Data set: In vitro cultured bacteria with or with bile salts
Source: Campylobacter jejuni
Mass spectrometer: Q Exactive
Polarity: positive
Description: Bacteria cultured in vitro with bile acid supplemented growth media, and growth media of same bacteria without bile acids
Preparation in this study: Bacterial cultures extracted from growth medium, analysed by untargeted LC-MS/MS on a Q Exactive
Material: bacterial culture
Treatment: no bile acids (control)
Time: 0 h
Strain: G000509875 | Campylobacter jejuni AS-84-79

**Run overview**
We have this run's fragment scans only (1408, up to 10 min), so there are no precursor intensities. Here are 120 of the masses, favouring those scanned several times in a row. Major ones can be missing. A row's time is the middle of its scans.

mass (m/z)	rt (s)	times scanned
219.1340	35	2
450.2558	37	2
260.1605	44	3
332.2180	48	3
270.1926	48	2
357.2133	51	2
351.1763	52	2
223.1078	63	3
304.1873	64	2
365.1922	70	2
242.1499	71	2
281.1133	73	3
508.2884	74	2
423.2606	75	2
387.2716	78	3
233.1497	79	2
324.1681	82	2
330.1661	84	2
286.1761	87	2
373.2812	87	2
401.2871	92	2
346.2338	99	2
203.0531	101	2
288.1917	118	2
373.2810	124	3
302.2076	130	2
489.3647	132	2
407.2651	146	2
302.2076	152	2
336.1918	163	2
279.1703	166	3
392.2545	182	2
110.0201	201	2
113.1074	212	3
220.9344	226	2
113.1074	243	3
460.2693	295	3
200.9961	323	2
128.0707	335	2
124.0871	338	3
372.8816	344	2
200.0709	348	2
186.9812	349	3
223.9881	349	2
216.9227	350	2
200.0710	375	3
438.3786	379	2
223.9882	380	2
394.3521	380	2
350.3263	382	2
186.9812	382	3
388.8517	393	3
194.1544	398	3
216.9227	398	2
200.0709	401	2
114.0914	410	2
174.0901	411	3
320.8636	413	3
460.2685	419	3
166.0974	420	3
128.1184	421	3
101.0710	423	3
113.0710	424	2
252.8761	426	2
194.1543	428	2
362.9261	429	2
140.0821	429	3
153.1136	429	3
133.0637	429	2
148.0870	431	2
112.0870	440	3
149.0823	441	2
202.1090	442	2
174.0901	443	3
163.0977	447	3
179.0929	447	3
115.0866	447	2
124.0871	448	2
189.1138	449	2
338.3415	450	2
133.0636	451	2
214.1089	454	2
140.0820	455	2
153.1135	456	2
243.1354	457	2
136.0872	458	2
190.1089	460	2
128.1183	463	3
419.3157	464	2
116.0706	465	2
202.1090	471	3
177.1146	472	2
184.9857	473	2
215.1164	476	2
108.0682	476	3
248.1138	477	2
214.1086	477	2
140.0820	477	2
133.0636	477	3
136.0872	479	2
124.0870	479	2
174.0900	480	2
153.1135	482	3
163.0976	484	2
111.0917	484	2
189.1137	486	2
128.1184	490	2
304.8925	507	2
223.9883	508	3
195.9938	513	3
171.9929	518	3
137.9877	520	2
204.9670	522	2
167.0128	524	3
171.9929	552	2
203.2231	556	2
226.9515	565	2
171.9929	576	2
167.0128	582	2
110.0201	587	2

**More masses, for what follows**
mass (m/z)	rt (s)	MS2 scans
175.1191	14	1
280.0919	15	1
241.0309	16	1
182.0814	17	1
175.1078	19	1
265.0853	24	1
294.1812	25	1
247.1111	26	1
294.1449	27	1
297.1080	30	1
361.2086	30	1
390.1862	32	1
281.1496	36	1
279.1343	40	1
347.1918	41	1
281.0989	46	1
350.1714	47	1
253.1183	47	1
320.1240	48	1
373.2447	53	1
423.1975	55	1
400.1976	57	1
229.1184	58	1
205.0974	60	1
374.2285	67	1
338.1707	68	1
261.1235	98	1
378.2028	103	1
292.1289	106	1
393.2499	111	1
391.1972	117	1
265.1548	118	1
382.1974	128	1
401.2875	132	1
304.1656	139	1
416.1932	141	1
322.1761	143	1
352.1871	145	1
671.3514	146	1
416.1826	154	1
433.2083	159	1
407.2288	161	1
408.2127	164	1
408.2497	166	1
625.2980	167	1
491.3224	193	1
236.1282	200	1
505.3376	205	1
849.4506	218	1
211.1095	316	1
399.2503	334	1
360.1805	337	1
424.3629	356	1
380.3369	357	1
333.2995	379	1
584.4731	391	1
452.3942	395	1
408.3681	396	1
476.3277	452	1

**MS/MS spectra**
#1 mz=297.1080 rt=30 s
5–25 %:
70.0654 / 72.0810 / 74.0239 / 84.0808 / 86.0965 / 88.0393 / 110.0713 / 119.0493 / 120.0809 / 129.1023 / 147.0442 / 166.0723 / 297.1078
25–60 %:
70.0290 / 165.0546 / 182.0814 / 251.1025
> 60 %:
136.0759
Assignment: Tentatively NC(CC(=O)NC(Cc1ccc(O)cc1)C(=O)O)C(=O)O (C13H16N2O6, [M+H]+). (p = 0.60).
Structure candidates for C13H16N2O6 [M+H]+, most likely first: NC(CC(=O)NC(Cc1ccc(O)cc1)C(=O)O)C(=O)O: 60%; Aspartyltyrosine, NC(CC(=O)O)C(=O)NC(Cc1ccc(O)cc1)C(=O)O: 9%; other: 31%
Annotated peaks: 70.0290: C3H4NO+; 70.0654: C4H8N+; 72.0810: C4H10N+; 74.0239: C2H4NO2+; 84.0808: C5H10N+; 86.0965: C5H12N+; 88.0393: C3H6NO2+; 119.0493: C8H7O+; 120.0809: C8H10N+; 129.1023: C6H13N2O+; 136.0759: C8H10NO+; 147.0442: C9H7O2+; 165.0546: C9H9O3+; 182.0814: C9H12NO3+; 251.1025: C12H15N2O4+ (CH2O2 lost); 297.1078: C13H17N2O6+ precursor

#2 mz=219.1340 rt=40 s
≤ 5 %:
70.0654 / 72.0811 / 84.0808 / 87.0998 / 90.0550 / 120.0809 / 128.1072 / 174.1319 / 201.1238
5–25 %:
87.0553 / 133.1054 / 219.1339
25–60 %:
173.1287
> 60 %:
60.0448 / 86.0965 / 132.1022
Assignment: Serylleucine, C9H18N2O4, [M+H]+, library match (level 2). SMILES CC(C)CC(NC(=O)C(N)CO)C(=O)O No standard was run, so an isomer is possible. (Carboxylic acids and derivatives).
Annotated peaks: 60.0448: C2H6NO+; 70.0654: C4H8N+; 72.0811: C4H10N+; 86.0965: C5H12N+; 87.0553: C3H7N2O+; 90.0550: C3H8NO2+; 128.1072: C7H14NO+ (C2H5NO3 lost); 132.1022: C6H14NO2+ (C3H5NO2 lost); 173.1287: C8H17N2O2+ (CH2O2 lost); 201.1238: C9H17N2O3+ (H2O lost); 219.1339: C9H19N2O4+ precursor

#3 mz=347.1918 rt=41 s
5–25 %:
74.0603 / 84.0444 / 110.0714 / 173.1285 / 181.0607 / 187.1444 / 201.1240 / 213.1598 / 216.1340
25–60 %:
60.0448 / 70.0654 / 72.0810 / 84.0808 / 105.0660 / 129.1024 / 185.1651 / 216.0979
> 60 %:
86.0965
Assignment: Tentatively Leu-Gln-Ser, CC(C)CC(N)C(=O)NC(CCC(N)=O)C(=O)NC(CO)C(=O)O or a related isomer (C14H26N4O6, [M+H]+). (p = 0.52).
Annotated peaks: 60.0448: C2H6NO+; 70.0654: C4H8N+; 72.0810: C4H10N+; 74.0603: C3H8NO+; 84.0444: C4H6NO+; 84.0808: C5H10N+; 86.0965: C5H12N+; 105.0660: C3H9N2O2+; 110.0714: C5H8N3+; 129.1024: C6H13N2O+; 173.1285: C8H17N2O2+; 181.0607: C8H9N2O3+; 185.1651: C10H21N2O+; 187.1444: C9H19N2O2+; 201.1240: C9H17N2O3+; 213.1598: C11H21N2O2+; 216.0979: C8H14N3O4+; 216.1340: C9H18N3O3+

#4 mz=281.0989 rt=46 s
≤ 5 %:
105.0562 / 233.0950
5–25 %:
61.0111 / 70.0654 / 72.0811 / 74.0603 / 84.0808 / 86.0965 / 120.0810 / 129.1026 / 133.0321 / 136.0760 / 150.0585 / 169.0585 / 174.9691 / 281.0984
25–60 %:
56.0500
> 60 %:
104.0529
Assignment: Likely H-met-met-oh, CSCCC(N)C(=O)NC(CCSC)C(=O)O or a close isomer (C10H20N2O3S2, [M+H]+). (p = 0.76). Likely class: Carboxylic acids and derivatives.
Annotated peaks: 56.0500: C3H6N+; 61.0111: C2H5S+; 70.0654: C4H8N+; 72.0811: C4H10N+; 74.0603: C3H8NO+; 84.0808: C5H10N+; 86.0965: C5H12N+; 104.0529: C4H10NS+; 120.0810: C8H10N+; 129.1026: C6H13N2O+; 133.0321: C5H9O2S+; 136.0760: C8H10NO+; 150.0585: C5H12NO2S+; 233.0950: C9H17N2O3S+ (CH4S lost); 281.0984: C10H21N2O3S2+ precursor

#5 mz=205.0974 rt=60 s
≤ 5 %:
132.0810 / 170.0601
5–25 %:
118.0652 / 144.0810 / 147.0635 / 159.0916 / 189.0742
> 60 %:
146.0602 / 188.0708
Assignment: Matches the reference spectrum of Tryptophan. Formula C11H12N2O2, ion [M+H]+, structure NC(Cc1c[nH]c2ccccc12)C(=O)O. The isomer O=C(O)CNCc1c[nH]c2ccccc12 fits about as well. (Organoheterocyclic compounds / Indoles and derivatives).
Annotated peaks: 118.0652: C8H8N+ (C3H5NO2 lost); 132.0810: C9H10N+ (C2H3NO2 lost); 144.0810: C10H10N+ (CH3NO2 lost); 146.0602: C9H8NO+ (C2H5NO lost); 159.0916: C10H11N2+ (CH2O2 lost); 170.0601: C11H8NO+ (H2O + NH3 lost); 188.0708: C11H10NO2+ (NH3 lost)

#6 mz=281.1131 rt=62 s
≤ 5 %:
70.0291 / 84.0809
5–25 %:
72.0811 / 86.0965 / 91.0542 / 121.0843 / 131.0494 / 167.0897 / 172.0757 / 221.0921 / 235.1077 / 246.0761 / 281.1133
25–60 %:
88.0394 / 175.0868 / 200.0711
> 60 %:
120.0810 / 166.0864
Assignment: Asp-Phe, C13H16N2O5, [M+H]+, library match (level 2). SMILES NC(CC(=O)O)C(O)=NC(Cc1ccccc1)C(=O)O A positional isomer or stereoisomer could give the same spectrum. Compound class: Organic acids and derivatives / Carboxylic acids and derivatives.
Annotated peaks: 70.0291: C3H4NO+; 88.0394: C3H6NO2+; 91.0542: C7H7+ benzyl/tropylium; 120.0810: C8H10N+ phenylalanine immonium; 131.0494: C9H7O+; 166.0864: C9H12NO2+; 172.0757: C11H10NO+; 175.0868: C10H11N2O+; 200.0711: C12H10NO2+; 221.0921: C11H13N2O3+ (*C(N)C(O)=NC(Cc1ccccc1)C(=O)O); 235.1077: C12H15N2O3+ (CH2O2 lost); 246.0761: C13H12NO4+ (H2O + NH3 lost); 281.1133: C13H17N2O5+ precursor

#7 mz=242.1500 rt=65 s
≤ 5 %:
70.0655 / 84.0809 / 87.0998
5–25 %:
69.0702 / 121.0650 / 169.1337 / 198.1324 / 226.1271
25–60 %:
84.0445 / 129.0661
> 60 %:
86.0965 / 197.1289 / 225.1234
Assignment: Tentatively CC(C)CC1NC(=O)C(CCC(N)=O)NC1=O or a related isomer (C11H19N3O3, [M+H]+). (p = 0.63). Likely class: Carboxylic acids and derivatives.
Annotated peaks: 69.0702: C5H9+; 70.0655: C4H8N+; 84.0445: C4H6NO+; 84.0809: C5H10N+; 86.0965: C5H12N+; 121.0650: C8H9O+; 129.0661: C5H9N2O2+; 169.1337: C9H17N2O+ (C2H3NO2 lost); 197.1289: C10H17N2O2+ (CH3NO lost); 225.1234: C11H17N2O3+ (NH3 lost)

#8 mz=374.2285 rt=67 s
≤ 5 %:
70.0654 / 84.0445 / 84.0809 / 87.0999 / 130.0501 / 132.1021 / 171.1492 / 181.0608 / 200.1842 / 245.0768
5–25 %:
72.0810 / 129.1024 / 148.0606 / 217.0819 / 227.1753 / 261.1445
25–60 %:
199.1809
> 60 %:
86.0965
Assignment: Tentatively Ile-Ile-Glu, CCC(C)C(N)C(=O)NC(C(=O)NC(CCC(=O)O)C(=O)O)C(C)CC or a related isomer (C17H31N3O6, [M+H]+). (p = 0.51).
Structure candidates for C17H31N3O6 [M+H]+, most likely first: Ile-Ile-Glu, CCC(C)C(N)C(=O)NC(C(=O)NC(CCC(=O)O)C(=O)O)C(C)CC: 16%; Leu-Leu-Glu, CC(C)CC(N)C(=O)NC(CC(C)C)C(=O)NC(CCC(=O)O)C(=O)O: 10%; Ile-Leu-Glu, CCC(C)C(N)C(=O)NC(CC(C)C)C(=O)NC(CCC(=O)O)C(=O)O: 7%; Leu-Ile-Glu, CCC(C)C(NC(=O)C(N)CC(C)C)C(=O)NC(CCC(=O)O)C(=O)O: 5%; other: 62%
Annotated peaks: 70.0654: C4H8N+; 72.0810: C4H10N+; 84.0809: C5H10N+; 86.0965: C5H12N+; 129.1024: C6H13N2O+; 130.0501: C5H8NO3+; 148.0606: C5H10NO4+; 199.1809: C11H23N2O+; 217.0819: C8H13N2O5+; 227.1753: C12H23N2O2+; 245.0768: C9H13N2O6+; 261.1445: C11H21N2O5+

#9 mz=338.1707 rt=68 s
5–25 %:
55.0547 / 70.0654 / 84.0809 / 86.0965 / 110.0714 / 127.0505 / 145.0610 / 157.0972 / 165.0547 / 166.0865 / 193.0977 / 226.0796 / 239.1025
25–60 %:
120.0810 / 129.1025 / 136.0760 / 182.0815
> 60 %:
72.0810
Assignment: Tentatively Val-Gly-Tyr, CC(C)C(N)C(=O)NCC(=O)NC(Cc1ccc(O)cc1)C(=O)O or a related isomer (C16H23N3O5, [M+H]+). (p = 0.52).
Structure candidates for C16H23N3O5 [M+H]+, most likely first: Val-Gly-Tyr, CC(C)C(N)C(=O)NCC(=O)NC(Cc1ccc(O)cc1)C(=O)O: 34%; Gly-Val-Tyr, CC(C)C(NC(=O)CN)C(=O)NC(Cc1ccc(O)cc1)C(=O)O: 8%; other: 58%
Annotated peaks: 55.0547: C4H7+; 70.0654: C4H8N+; 72.0810: C4H10N+; 84.0809: C5H10N+; 86.0965: C5H12N+; 110.0714: C5H8N3+; 120.0810: C8H10N+; 127.0505: C5H7N2O2+; 129.1025: C6H13N2O+; 136.0760: C8H10NO+; 145.0610: C5H9N2O3+; 157.0972: C7H13N2O2+; 165.0547: C9H9O3+; 166.0865: C9H12NO2+; 182.0815: C9H12NO3+; 193.0977: C10H13N2O2+; 239.1025: C11H15N2O4+ (C5H9NO lost)

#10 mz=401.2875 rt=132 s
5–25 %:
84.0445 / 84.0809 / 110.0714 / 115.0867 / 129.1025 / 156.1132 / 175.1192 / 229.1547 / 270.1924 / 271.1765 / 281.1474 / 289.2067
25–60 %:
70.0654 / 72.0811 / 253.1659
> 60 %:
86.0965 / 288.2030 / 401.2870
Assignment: Tentatively Ile-Arg-Leu, CCC(C)C(N)C(=O)NC(CCCN=C(N)N)C(=O)NC(CC(C)C)C(=O)O or a related isomer (C18H36N6O4, [M+H]+). (p = 0.52). Likely class: Polypeptides.
Annotated peaks: 70.0654: C4H8N+; 72.0811: C4H10N+; 84.0445: C4H6NO+; 84.0809: C5H10N+; 86.0965: C5H12N+; 110.0714: C5H8N3+; 115.0867: C5H11N2O+; 129.1025: C6H13N2O+; 156.1132: C7H14N3O+; 175.1192: C6H15N4O2+; 229.1547: C11H21N2O3+; 253.1659: C12H21N4O2+; 270.1924: C12H24N5O2+; 271.1765: C12H23N4O3+; 288.2030: C12H26N5O3+; 401.2870: C18H37N6O4+ precursor

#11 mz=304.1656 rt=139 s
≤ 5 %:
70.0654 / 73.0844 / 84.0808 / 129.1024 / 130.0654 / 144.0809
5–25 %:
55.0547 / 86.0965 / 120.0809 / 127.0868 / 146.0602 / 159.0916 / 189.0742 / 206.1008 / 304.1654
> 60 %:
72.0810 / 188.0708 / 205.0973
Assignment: Level 2: Val-trp | C16H21N3O3 | [M+H]+ | CC(C)C(N)C(=O)NC(Cc1c[nH]c2ccccc12)C(=O)O. Class: Organic acids and derivatives > Carboxylic acids and derivatives.
Annotated peaks: 55.0547: C4H7+; 70.0654: C4H8N+; 72.0810: C4H10N+ valine immonium; 84.0808: C5H10N+; 86.0965: C5H12N+; 120.0809: C8H10N+; 127.0868: C6H11N2O+; 129.1024: C6H13N2O+; 130.0654: C9H8N+ indolylmethyl (quinolinium); 144.0809: C10H10N+; 146.0602: C9H8NO+; 159.0916: C10H11N2+ tryptophan immonium; 188.0708: C11H10NO2+ (*C(Cc1c[nH]c2ccccc12)C(=O)O); 205.0973: C11H13N2O2+ (*NC(Cc1c[nH]c2ccccc12)C(=O)O); 304.1654: C16H22N3O3+ precursor

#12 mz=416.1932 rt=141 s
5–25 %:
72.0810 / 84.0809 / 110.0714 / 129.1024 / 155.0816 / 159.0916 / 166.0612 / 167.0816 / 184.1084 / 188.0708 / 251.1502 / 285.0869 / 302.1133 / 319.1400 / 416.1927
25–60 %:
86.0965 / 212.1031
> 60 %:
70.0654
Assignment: Tentatively NC(=O)CC(NC(=O)C1CCCN1)C(=O)NC(Cc1c[nH]c2ccccc12)C(=O)O or a related isomer (C20H25N5O5, [M+H]+). (p = 0.68). Likely class: Carboxylic acids and derivatives.
Annotated peaks: 70.0654: C4H8N+; 72.0810: C4H10N+; 84.0809: C5H10N+; 86.0965: C5H12N+; 110.0714: C5H8N3+; 129.1024: C6H13N2O+; 155.0816: C7H11N2O2+; 159.0916: C10H11N2+; 166.0612: C7H8N3O2+; 167.0816: C8H11N2O2+; 184.1084: C8H14N3O2+; 188.0708: C11H10NO2+; 212.1031: C9H14N3O3+; 251.1502: C12H19N4O2+; 285.0869: C15H13N2O4+; 302.1133: C15H16N3O4+; 319.1400: C15H19N4O4+ (C5H7NO lost); 416.1927: C20H26N5O5+ precursor

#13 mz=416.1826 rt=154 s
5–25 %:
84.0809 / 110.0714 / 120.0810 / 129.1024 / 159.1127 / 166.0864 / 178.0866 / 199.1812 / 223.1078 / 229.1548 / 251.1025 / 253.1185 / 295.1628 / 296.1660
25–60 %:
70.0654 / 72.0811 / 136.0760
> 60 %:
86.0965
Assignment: Tentatively Tyr-Ser-Phe, NC(Cc1ccc(O)cc1)C(=O)NC(CO)C(=O)NC(Cc1ccccc1)C(=O)O or a related isomer (C21H25N3O6, [M+H]+). (p = 0.52).
Structure candidates for C21H25N3O6 [M+H]+, most likely first: Tyr-Ser-Phe, NC(Cc1ccc(O)cc1)C(=O)NC(CO)C(=O)NC(Cc1ccccc1)C(=O)O: 23%; Ser-Tyr-Phe, NC(CO)C(=O)NC(Cc1ccc(O)cc1)C(=O)NC(Cc1ccccc1)C(=O)O: 5%; other: 72%
Annotated peaks: 70.0654: C4H8N+; 72.0811: C4H10N+; 84.0809: C5H10N+; 86.0965: C5H12N+; 110.0714: C5H8N3+; 120.0810: C8H10N+; 129.1024: C6H13N2O+; 136.0760: C8H10NO+; 159.1127: C7H15N2O2+; 166.0864: C9H12NO2+; 178.0866: C10H12NO2+; 223.1078: C11H15N2O3+; 229.1548: C11H21N2O3+; 251.1025: C12H15N2O4+; 253.1185: C12H17N2O4+

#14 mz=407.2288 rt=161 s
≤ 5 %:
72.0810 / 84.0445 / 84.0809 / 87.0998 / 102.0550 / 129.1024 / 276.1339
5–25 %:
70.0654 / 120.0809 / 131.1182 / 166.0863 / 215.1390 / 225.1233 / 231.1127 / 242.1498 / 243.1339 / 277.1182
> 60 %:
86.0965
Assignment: Tentatively Leu-Gln-Phe, CC(C)CC(N)C(=O)NC(CCC(N)=O)C(=O)NC(Cc1ccccc1)C(=O)O or a related isomer (C20H30N4O5, [M+H]+). (p = 0.52). Likely class: Polypeptides.
Annotated peaks: 70.0654: C4H8N+; 72.0810: C4H10N+; 86.0965: C5H12N+; 120.0809: C8H10N+; 129.1024: C6H13N2O+; 131.1182: C6H15N2O+; 166.0863: C9H12NO2+; 215.1390: C10H19N2O3+; 225.1233: C11H17N2O3+; 231.1127: C13H15N2O2+; 242.1498: C11H20N3O3+; 243.1339: C11H19N2O4+; 277.1182: C14H17N2O4+

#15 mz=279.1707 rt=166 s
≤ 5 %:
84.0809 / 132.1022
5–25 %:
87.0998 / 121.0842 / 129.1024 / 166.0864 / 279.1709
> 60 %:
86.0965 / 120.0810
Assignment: [M+H]+ of H-Leu-Phe-OH (C15H22N2O3); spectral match. N(C(=O)C(N)CC(C)C)C(Cc1ccccc1)C(=O)O No standard was run, so an isomer is possible. (Organic acids and derivatives > Carboxylic acids and derivatives).
Annotated peaks: 84.0809: C5H10N+; 86.0965: C5H12N+; 120.0810: C8H10N+; 129.1024: C6H13N2O+; 132.1022: C6H14NO2+; 166.0864: C9H12NO2+; 279.1709: C15H23N2O3+ precursor

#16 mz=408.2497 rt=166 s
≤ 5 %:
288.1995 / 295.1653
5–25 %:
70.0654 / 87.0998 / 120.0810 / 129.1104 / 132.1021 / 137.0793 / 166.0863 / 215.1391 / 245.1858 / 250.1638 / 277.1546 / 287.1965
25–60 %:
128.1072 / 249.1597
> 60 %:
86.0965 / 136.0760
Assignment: Tentatively Tyr-Leu-Ile, CCC(C)C(NC(=O)C(CC(C)C)NC(=O)C(N)Cc1ccc(O)cc1)C(=O)O or a related isomer (C21H33N3O5, [M+H]+). (p = 0.52).
Annotated peaks: 70.0654: C4H8N+; 86.0965: C5H12N+; 120.0810: C8H10N+; 128.1072: C7H14NO+; 132.1021: C6H14NO2+; 136.0760: C8H10NO+; 166.0863: C9H12NO2+; 215.1391: C10H19N2O3+; 245.1858: C12H25N2O3+; 249.1597: C14H21N2O2+; 277.1546: C15H21N2O3+; 287.1965: C14H27N2O4+

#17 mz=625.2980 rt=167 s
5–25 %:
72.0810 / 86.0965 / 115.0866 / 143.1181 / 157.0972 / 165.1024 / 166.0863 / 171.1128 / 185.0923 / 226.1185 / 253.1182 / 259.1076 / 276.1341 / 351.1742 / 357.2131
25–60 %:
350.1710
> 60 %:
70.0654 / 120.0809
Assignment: Tentatively NC(=O)CCC(NC(=O)C(N)Cc1ccccc1)C(=O)N1CCCC1C(=O)NC(CO)C(=O)NC(Cc1ccccc1)C(=O)O or a related isomer (C31H40N6O8, [M+H]+). (p = 0.60). Likely class: Carboxylic acids and derivatives.
Annotated peaks: 70.0654: C4H8N+; 72.0810: C4H10N+; 86.0965: C5H12N+; 115.0866: C5H11N2O+; 120.0809: C8H10N+; 143.1181: C7H15N2O+; 157.0972: C7H13N2O2+; 165.1024: C9H13N2O+; 166.0863: C9H12NO2+; 171.1128: C8H15N2O2+; 185.0923: C8H13N2O3+; 226.1185: C10H16N3O3+; 253.1182: C12H17N2O4+; 259.1076: C14H15N2O3+; 276.1341: C14H18N3O3+; 350.1710: C17H24N3O5+; 357.2131: C16H29N4O5+

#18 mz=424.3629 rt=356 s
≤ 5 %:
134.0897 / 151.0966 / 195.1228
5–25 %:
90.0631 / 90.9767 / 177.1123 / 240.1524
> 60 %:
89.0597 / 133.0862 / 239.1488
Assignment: Likely Laureth-5, CCCCCCCCCCCCOCCOCCOCCOCCOCCO or a close isomer (C22H46O6, [M+NH4]+). (p = 0.78). Likely class: Organooxygen compounds.
Structure candidates for C22H46O6 [M+NH4]+, most likely first: Laureth-5, CCCCCCCCCCCCOCCOCCOCCOCCOCCO: 49%; CCCCCCCCCCC(C)OCCOCCOCCOCCOCCO: 17%; CCCCCCCCCC(CC)OCCOCCOCCOCCOCCO: 9%; CCCCCCCC(CCCC)OCCOCCOCCOCCOCCO: 4%; other: 21%
Annotated peaks: 151.0966: C6H15O4+; 195.1228: C8H19O5+; 239.1488: C10H23O6+

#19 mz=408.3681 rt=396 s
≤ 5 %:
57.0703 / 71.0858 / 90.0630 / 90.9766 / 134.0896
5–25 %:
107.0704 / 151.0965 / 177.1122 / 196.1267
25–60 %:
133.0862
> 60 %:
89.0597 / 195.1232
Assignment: Tentatively 2-[2-[2-(2-tetradecoxyethoxy)ethoxy]ethoxy]ethanol, CCCCCCCCCCCCCCOCCOCCOCCOCCO or a related isomer (C22H46O5, [M+NH4]+). (p = 0.63). Likely class: Organooxygen compounds.
Annotated peaks: 107.0704: C4H11O3+; 151.0965: C6H15O4+; 195.1232: C8H19O5+

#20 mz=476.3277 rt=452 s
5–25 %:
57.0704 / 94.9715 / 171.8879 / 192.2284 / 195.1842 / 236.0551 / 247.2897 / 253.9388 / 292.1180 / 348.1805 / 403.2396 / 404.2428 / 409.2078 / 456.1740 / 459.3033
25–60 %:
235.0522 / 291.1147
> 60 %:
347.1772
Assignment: Tentatively bis(2,4-ditert-butylphenyl) hydrogen phosphite, CC(C)(C)c1ccc(OP(O)Oc2ccc(C(C)(C)C)cc2C(C)(C)C)c(C(C)(C)C)c1 (C28H43O3P, [M+NH4]+). (p = 0.57). Likely class: Benzene and substituted derivatives.
Structure candidates for C28H43O3P [M+NH4]+, most likely first: bis(2,4-ditert-butylphenyl) hydrogen phosphite, CC(C)(C)c1ccc(OP(O)Oc2ccc(C(C)(C)C)cc2C(C)(C)C)c(C(C)(C)C)c1: 57%; other: 43%
Annotated peaks: 57.0704: C4H9+; 235.0522: C12H12O3P+; 291.1147: C16H20O3P+; 347.1772: C20H28O3P+; 403.2396: C24H36O3P+ (C4H11N lost); 459.3033: C28H44O3P+ (NH3 lost)

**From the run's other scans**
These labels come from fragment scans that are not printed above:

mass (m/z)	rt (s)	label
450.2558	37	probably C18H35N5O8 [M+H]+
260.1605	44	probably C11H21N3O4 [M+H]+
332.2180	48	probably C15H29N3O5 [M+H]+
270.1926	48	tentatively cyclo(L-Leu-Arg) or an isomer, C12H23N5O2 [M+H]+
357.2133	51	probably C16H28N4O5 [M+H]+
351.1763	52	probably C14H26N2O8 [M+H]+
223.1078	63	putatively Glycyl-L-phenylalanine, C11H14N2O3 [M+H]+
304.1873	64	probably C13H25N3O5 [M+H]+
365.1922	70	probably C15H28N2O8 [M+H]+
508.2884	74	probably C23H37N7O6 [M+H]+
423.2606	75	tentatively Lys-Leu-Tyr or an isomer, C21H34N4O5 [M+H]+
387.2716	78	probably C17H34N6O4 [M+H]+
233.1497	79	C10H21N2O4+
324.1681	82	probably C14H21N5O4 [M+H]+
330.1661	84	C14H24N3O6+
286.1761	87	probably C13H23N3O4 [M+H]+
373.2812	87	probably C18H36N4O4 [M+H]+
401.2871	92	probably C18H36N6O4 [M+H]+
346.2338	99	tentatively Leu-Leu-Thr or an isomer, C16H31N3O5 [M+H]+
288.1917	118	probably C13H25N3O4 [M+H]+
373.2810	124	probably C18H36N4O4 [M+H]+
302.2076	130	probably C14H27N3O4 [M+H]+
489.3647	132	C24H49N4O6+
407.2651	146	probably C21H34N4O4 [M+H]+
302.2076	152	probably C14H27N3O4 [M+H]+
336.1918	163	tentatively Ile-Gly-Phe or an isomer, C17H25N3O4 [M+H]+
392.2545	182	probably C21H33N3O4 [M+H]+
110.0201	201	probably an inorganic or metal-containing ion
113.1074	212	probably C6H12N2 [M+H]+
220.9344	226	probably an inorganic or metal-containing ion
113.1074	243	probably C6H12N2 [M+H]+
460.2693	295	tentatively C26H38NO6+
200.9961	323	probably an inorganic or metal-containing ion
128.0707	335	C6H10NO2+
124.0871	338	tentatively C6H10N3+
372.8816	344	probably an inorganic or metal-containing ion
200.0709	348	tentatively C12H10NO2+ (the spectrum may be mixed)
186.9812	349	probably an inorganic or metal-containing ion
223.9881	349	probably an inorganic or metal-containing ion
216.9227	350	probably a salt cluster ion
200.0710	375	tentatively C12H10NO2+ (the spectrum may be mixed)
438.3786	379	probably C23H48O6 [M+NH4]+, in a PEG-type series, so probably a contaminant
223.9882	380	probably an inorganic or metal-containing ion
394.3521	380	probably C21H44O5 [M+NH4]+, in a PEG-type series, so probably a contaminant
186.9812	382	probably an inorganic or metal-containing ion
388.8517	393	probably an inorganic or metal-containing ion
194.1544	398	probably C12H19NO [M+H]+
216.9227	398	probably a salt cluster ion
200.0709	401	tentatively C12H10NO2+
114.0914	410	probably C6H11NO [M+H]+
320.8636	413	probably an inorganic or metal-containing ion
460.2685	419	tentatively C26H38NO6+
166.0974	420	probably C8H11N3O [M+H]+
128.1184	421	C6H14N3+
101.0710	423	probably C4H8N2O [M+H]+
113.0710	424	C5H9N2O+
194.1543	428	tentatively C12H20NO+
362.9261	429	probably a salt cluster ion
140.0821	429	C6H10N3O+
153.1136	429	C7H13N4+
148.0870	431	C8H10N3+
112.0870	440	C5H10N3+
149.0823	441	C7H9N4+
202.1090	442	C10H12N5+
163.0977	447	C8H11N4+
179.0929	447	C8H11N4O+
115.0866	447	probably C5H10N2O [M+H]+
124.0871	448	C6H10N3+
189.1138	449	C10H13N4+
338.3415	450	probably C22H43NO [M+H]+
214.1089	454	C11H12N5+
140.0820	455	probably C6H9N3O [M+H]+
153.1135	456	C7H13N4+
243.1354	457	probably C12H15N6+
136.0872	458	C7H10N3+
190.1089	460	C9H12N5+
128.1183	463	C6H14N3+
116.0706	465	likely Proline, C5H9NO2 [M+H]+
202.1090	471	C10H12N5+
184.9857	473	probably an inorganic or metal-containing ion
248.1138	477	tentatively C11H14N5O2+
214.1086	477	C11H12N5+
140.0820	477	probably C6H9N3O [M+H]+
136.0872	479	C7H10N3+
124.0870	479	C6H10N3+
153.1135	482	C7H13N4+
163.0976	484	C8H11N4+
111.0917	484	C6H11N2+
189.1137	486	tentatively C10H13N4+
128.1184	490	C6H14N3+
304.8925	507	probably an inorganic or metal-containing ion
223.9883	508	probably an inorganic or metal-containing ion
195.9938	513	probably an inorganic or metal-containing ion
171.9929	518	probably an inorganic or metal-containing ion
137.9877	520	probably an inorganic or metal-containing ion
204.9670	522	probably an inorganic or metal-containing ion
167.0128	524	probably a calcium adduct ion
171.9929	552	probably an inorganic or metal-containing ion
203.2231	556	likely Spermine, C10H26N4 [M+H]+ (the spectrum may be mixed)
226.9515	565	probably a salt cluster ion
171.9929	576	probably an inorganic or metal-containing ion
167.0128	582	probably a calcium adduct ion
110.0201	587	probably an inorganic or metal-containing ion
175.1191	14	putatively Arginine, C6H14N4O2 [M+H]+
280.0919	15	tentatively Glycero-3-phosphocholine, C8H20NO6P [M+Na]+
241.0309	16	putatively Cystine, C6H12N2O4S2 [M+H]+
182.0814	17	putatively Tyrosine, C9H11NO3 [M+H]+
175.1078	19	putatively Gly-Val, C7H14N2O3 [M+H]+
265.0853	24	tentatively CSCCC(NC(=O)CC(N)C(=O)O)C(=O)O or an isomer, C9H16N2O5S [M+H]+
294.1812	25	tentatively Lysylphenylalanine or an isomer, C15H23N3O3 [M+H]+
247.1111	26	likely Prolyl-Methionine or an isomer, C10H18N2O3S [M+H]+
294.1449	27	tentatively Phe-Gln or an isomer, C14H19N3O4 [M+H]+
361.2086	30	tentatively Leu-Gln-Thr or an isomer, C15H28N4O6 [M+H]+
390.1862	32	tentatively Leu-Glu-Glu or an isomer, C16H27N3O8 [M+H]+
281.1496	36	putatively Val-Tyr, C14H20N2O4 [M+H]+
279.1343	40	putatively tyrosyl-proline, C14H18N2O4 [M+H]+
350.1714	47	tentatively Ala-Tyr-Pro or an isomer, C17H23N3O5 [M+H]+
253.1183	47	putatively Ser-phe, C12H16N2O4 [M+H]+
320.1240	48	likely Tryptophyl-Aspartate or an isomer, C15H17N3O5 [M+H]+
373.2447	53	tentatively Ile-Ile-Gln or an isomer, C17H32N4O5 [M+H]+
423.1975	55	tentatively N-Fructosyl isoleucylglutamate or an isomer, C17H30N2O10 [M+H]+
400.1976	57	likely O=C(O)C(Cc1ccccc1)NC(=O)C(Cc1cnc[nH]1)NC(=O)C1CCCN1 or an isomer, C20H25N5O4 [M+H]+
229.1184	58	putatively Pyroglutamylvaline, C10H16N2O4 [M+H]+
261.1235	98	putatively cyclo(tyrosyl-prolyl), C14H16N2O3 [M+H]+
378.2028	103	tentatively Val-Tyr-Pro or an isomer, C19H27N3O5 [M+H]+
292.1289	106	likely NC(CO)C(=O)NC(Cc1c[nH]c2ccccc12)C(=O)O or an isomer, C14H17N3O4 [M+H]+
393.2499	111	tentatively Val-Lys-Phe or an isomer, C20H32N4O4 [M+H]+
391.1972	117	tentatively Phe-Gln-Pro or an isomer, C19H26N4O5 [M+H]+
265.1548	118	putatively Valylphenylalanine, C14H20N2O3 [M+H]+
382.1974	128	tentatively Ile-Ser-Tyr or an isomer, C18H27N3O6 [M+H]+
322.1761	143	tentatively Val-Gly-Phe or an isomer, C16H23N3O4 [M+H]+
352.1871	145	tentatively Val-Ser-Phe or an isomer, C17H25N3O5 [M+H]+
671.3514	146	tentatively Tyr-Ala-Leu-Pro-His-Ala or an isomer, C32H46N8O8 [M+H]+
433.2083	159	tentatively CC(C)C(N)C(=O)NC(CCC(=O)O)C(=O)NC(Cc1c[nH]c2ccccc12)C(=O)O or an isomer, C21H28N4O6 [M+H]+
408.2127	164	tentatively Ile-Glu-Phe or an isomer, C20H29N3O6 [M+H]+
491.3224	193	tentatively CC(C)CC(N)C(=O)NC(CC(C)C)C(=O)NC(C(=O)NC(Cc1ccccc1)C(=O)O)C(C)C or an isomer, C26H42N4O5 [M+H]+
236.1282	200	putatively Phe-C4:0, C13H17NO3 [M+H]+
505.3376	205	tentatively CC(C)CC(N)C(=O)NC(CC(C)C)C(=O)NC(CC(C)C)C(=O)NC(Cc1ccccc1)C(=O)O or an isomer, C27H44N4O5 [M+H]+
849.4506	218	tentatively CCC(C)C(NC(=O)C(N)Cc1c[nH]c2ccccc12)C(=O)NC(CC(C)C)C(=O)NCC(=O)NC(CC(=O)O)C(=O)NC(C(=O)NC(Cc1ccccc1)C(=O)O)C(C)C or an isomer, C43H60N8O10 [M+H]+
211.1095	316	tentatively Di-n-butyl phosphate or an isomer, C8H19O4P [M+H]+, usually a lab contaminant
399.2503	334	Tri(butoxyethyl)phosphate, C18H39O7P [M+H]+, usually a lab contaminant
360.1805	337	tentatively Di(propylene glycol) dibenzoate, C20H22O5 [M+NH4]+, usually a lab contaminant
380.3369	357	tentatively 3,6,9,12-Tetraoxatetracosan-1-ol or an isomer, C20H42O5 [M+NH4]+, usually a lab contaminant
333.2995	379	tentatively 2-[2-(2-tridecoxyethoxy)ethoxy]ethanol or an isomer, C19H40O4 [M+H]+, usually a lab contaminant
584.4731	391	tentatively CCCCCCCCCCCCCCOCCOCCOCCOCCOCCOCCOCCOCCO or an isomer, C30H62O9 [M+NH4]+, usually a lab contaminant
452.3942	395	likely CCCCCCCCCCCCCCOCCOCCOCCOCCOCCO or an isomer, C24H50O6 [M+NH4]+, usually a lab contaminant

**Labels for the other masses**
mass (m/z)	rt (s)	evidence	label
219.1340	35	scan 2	putatively Serylleucine or an isomer, C9H18N2O4 [M+H]+
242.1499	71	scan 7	tentatively CC(C)CC1NC(=O)C(CCC(N)=O)NC1=O or an isomer, C11H19N3O3 [M+H]+
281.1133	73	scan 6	putatively Asp-Phe, C13H16N2O5 [M+H]+
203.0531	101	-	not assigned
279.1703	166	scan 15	putatively H-Leu-Phe-OH or an isomer, C15H22N2O3 [M+H]+
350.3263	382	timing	probably [M+NH4]+ of the molecule that gives 333.2995 (tentatively 2-[2-(2-tridecoxyethoxy)ethoxy]ethanol or an isomer), usually a lab contaminant
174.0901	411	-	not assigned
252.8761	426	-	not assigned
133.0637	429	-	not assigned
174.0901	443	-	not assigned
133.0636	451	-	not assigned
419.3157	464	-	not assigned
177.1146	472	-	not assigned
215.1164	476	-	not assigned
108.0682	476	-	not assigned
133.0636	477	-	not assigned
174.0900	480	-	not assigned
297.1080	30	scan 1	tentatively NC(CC(=O)NC(Cc1ccc(O)cc1)C(=O)O)C(=O)O, C13H16N2O6 [M+H]+
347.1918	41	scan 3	tentatively Leu-Gln-Ser or an isomer, C14H26N4O6 [M+H]+
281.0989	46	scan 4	likely H-met-met-oh or an isomer, C10H20N2O3S2 [M+H]+
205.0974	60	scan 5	putatively Tryptophan or an isomer, C11H12N2O2 [M+H]+
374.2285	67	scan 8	tentatively Ile-Ile-Glu or an isomer, C17H31N3O6 [M+H]+
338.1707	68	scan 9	tentatively Val-Gly-Tyr or an isomer, C16H23N3O5 [M+H]+
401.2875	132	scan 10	tentatively Ile-Arg-Leu or an isomer, C18H36N6O4 [M+H]+
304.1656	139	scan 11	putatively Val-trp, C16H21N3O3 [M+H]+
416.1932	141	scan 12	tentatively NC(=O)CC(NC(=O)C1CCCN1)C(=O)NC(Cc1c[nH]c2ccccc12)C(=O)O or an isomer, C20H25N5O5 [M+H]+
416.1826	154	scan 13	tentatively Tyr-Ser-Phe or an isomer, C21H25N3O6 [M+H]+
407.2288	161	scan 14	tentatively Leu-Gln-Phe or an isomer, C20H30N4O5 [M+H]+
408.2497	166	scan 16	tentatively Tyr-Leu-Ile or an isomer, C21H33N3O5 [M+H]+
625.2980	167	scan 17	tentatively NC(=O)CCC(NC(=O)C(N)Cc1ccccc1)C(=O)N1CCCC1C(=O)NC(CO)C(=O)NC(Cc1ccccc1)C(=O)O or an isomer, C31H40N6O8 [M+H]+
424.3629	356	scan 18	likely Laureth-5 or an isomer, C22H46O6 [M+NH4]+, usually a lab contaminant
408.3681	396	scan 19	tentatively 2-[2-[2-(2-tetradecoxyethoxy)ethoxy]ethoxy]ethanol or an isomer, C22H46O5 [M+NH4]+, usually a lab contaminant
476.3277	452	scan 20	tentatively bis(2,4-ditert-butylphenyl) hydrogen phosphite, C28H43O3P [M+NH4]+, usually a lab contaminant

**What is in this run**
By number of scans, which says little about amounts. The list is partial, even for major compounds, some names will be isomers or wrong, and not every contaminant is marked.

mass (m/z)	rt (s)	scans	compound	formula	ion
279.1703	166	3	putatively H-Leu-Phe-OH or an isomer	C15H22N2O3	[M+H]+
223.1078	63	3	putatively Glycyl-L-phenylalanine	C11H14N2O3	[M+H]+
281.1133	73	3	putatively Asp-Phe	C13H16N2O5	[M+H]+
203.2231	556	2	likely Spermine (the spectrum may be mixed)	C10H26N4	[M+H]+
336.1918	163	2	tentatively Ile-Gly-Phe or an isomer	C17H25N3O4	[M+H]+
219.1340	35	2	putatively Serylleucine or an isomer	C9H18N2O4	[M+H]+
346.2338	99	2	tentatively Leu-Leu-Thr or an isomer	C16H31N3O5	[M+H]+
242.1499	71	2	tentatively CC(C)CC1NC(=O)C(CCC(N)=O)NC1=O or an isomer	C11H19N3O3	[M+H]+
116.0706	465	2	likely Proline	C5H9NO2	[M+H]+
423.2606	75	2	tentatively Lys-Leu-Tyr or an isomer	C21H34N4O5	[M+H]+
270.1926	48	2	tentatively cyclo(L-Leu-Arg) or an isomer	C12H23N5O2	[M+H]+
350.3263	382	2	tentatively 2-[2-(2-tridecoxyethoxy)ethoxy]ethanol or an isomer, usually a lab contaminant	C19H40O4	probably [M+NH4]+
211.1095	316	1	tentatively Di-n-butyl phosphate or an isomer, usually a lab contaminant	C8H19O4P	[M+H]+
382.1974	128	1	tentatively Ile-Ser-Tyr or an isomer	C18H27N3O6	[M+H]+
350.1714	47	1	tentatively Ala-Tyr-Pro or an isomer	C17H23N3O5	[M+H]+
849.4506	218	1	tentatively CCC(C)C(NC(=O)C(N)Cc1c[nH]c2ccccc12)C(=O)NC(CC(C)C)C(=O)NCC(=O)NC(CC(=O)O)C(=O)NC(C(=O)NC(Cc1ccccc1)C(=O)O)C(C)C or an isomer	C43H60N8O10	[M+H]+
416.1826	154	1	tentatively Tyr-Ser-Phe or an isomer	C21H25N3O6	[M+H]+
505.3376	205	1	tentatively CC(C)CC(N)C(=O)NC(CC(C)C)C(=O)NC(CC(C)C)C(=O)NC(Cc1ccccc1)C(=O)O or an isomer	C27H44N4O5	[M+H]+
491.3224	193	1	tentatively CC(C)CC(N)C(=O)NC(CC(C)C)C(=O)NC(C(=O)NC(Cc1ccccc1)C(=O)O)C(C)C or an isomer	C26H42N4O5	[M+H]+
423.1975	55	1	tentatively N-Fructosyl isoleucylglutamate or an isomer	C17H30N2O10	[M+H]+
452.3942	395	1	likely CCCCCCCCCCCCCCOCCOCCOCCOCCOCCO or an isomer, usually a lab contaminant	C24H50O6	[M+NH4]+
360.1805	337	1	tentatively Di(propylene glycol) dibenzoate, usually a lab contaminant	C20H22O5	[M+NH4]+
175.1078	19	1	putatively Gly-Val	C7H14N2O3	[M+H]+
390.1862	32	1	tentatively Leu-Glu-Glu or an isomer	C16H27N3O8	[M+H]+
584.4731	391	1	tentatively CCCCCCCCCCCCCCOCCOCCOCCOCCOCCOCCOCCOCCO or an isomer, usually a lab contaminant	C30H62O9	[M+NH4]+
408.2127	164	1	tentatively Ile-Glu-Phe or an isomer	C20H29N3O6	[M+H]+
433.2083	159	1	tentatively CC(C)C(N)C(=O)NC(CCC(=O)O)C(=O)NC(Cc1c[nH]c2ccccc12)C(=O)O or an isomer	C21H28N4O6	[M+H]+
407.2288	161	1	tentatively Leu-Gln-Phe or an isomer	C20H30N4O5	[M+H]+
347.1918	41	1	tentatively Leu-Gln-Ser or an isomer	C14H26N4O6	[M+H]+
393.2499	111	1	tentatively Val-Lys-Phe or an isomer	C20H32N4O4	[M+H]+
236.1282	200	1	putatively Phe-C4:0	C13H17NO3	[M+H]+
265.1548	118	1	putatively Valylphenylalanine	C14H20N2O3	[M+H]+
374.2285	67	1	tentatively Ile-Ile-Glu or an isomer	C17H31N3O6	[M+H]+
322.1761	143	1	tentatively Val-Gly-Phe or an isomer	C16H23N3O4	[M+H]+
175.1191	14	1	putatively Arginine	C6H14N4O2	[M+H]+
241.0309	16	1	putatively Cystine	C6H12N2O4S2	[M+H]+
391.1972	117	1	tentatively Phe-Gln-Pro or an isomer	C19H26N4O5	[M+H]+
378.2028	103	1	tentatively Val-Tyr-Pro or an isomer	C19H27N3O5	[M+H]+
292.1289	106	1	likely NC(CO)C(=O)NC(Cc1c[nH]c2ccccc12)C(=O)O or an isomer	C14H17N3O4	[M+H]+
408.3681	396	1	tentatively 2-[2-[2-(2-tetradecoxyethoxy)ethoxy]ethoxy]ethanol or an isomer, usually a lab contaminant	C22H46O5	[M+NH4]+
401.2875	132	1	tentatively Ile-Arg-Leu or an isomer	C18H36N6O4	[M+H]+
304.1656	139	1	putatively Val-trp	C16H21N3O3	[M+H]+
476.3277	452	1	tentatively bis(2,4-ditert-butylphenyl) hydrogen phosphite, usually a lab contaminant	C28H43O3P	[M+NH4]+
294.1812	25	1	tentatively Lysylphenylalanine or an isomer	C15H23N3O3	[M+H]+
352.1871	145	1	tentatively Val-Ser-Phe or an isomer	C17H25N3O5	[M+H]+
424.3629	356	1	likely Laureth-5 or an isomer, usually a lab contaminant	C22H46O6	[M+NH4]+
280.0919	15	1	tentatively Glycero-3-phosphocholine	C8H20NO6P	[M+Na]+
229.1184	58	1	putatively Pyroglutamylvaline	C10H16N2O4	[M+H]+
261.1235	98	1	putatively cyclo(tyrosyl-prolyl)	C14H16N2O3	[M+H]+
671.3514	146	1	tentatively Tyr-Ala-Leu-Pro-His-Ala or an isomer	C32H46N8O8	[M+H]+
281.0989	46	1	likely H-met-met-oh or an isomer	C10H20N2O3S2	[M+H]+
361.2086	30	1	tentatively Leu-Gln-Thr or an isomer	C15H28N4O6	[M+H]+
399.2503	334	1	Tri(butoxyethyl)phosphate, usually a lab contaminant	C18H39O7P	[M+H]+
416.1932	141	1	tentatively NC(=O)CC(NC(=O)C1CCCN1)C(=O)NC(Cc1c[nH]c2ccccc12)C(=O)O or an isomer	C20H25N5O5	[M+H]+
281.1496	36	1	putatively Val-Tyr	C14H20N2O4	[M+H]+
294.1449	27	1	tentatively Phe-Gln or an isomer	C14H19N3O4	[M+H]+
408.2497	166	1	tentatively Tyr-Leu-Ile or an isomer	C21H33N3O5	[M+H]+
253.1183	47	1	putatively Ser-phe	C12H16N2O4	[M+H]+
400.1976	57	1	likely O=C(O)C(Cc1ccccc1)NC(=O)C(Cc1cnc[nH]1)NC(=O)C1CCCN1 or an isomer	C20H25N5O4	[M+H]+
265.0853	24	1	tentatively CSCCC(NC(=O)CC(N)C(=O)O)C(=O)O or an isomer	C9H16N2O5S	[M+H]+
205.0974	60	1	putatively Tryptophan or an isomer	C11H12N2O2	[M+H]+
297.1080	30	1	tentatively NC(CC(=O)NC(Cc1ccc(O)cc1)C(=O)O)C(=O)O	C13H16N2O6	[M+H]+
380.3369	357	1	tentatively 3,6,9,12-Tetraoxatetracosan-1-ol or an isomer, usually a lab contaminant	C20H42O5	[M+NH4]+
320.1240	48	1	likely Tryptophyl-Aspartate or an isomer	C15H17N3O5	[M+H]+
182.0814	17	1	putatively Tyrosine	C9H11NO3	[M+H]+
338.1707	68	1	tentatively Val-Gly-Tyr or an isomer	C16H23N3O5	[M+H]+
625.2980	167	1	tentatively NC(=O)CCC(NC(=O)C(N)Cc1ccccc1)C(=O)N1CCCC1C(=O)NC(CO)C(=O)NC(Cc1ccccc1)C(=O)O or an isomer	C31H40N6O8	[M+H]+
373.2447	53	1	tentatively Ile-Ile-Gln or an isomer	C17H32N4O5	[M+H]+
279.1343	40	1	putatively tyrosyl-proline	C14H18N2O4	[M+H]+
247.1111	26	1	likely Prolyl-Methionine or an isomer	C10H18N2O3S	[M+H]+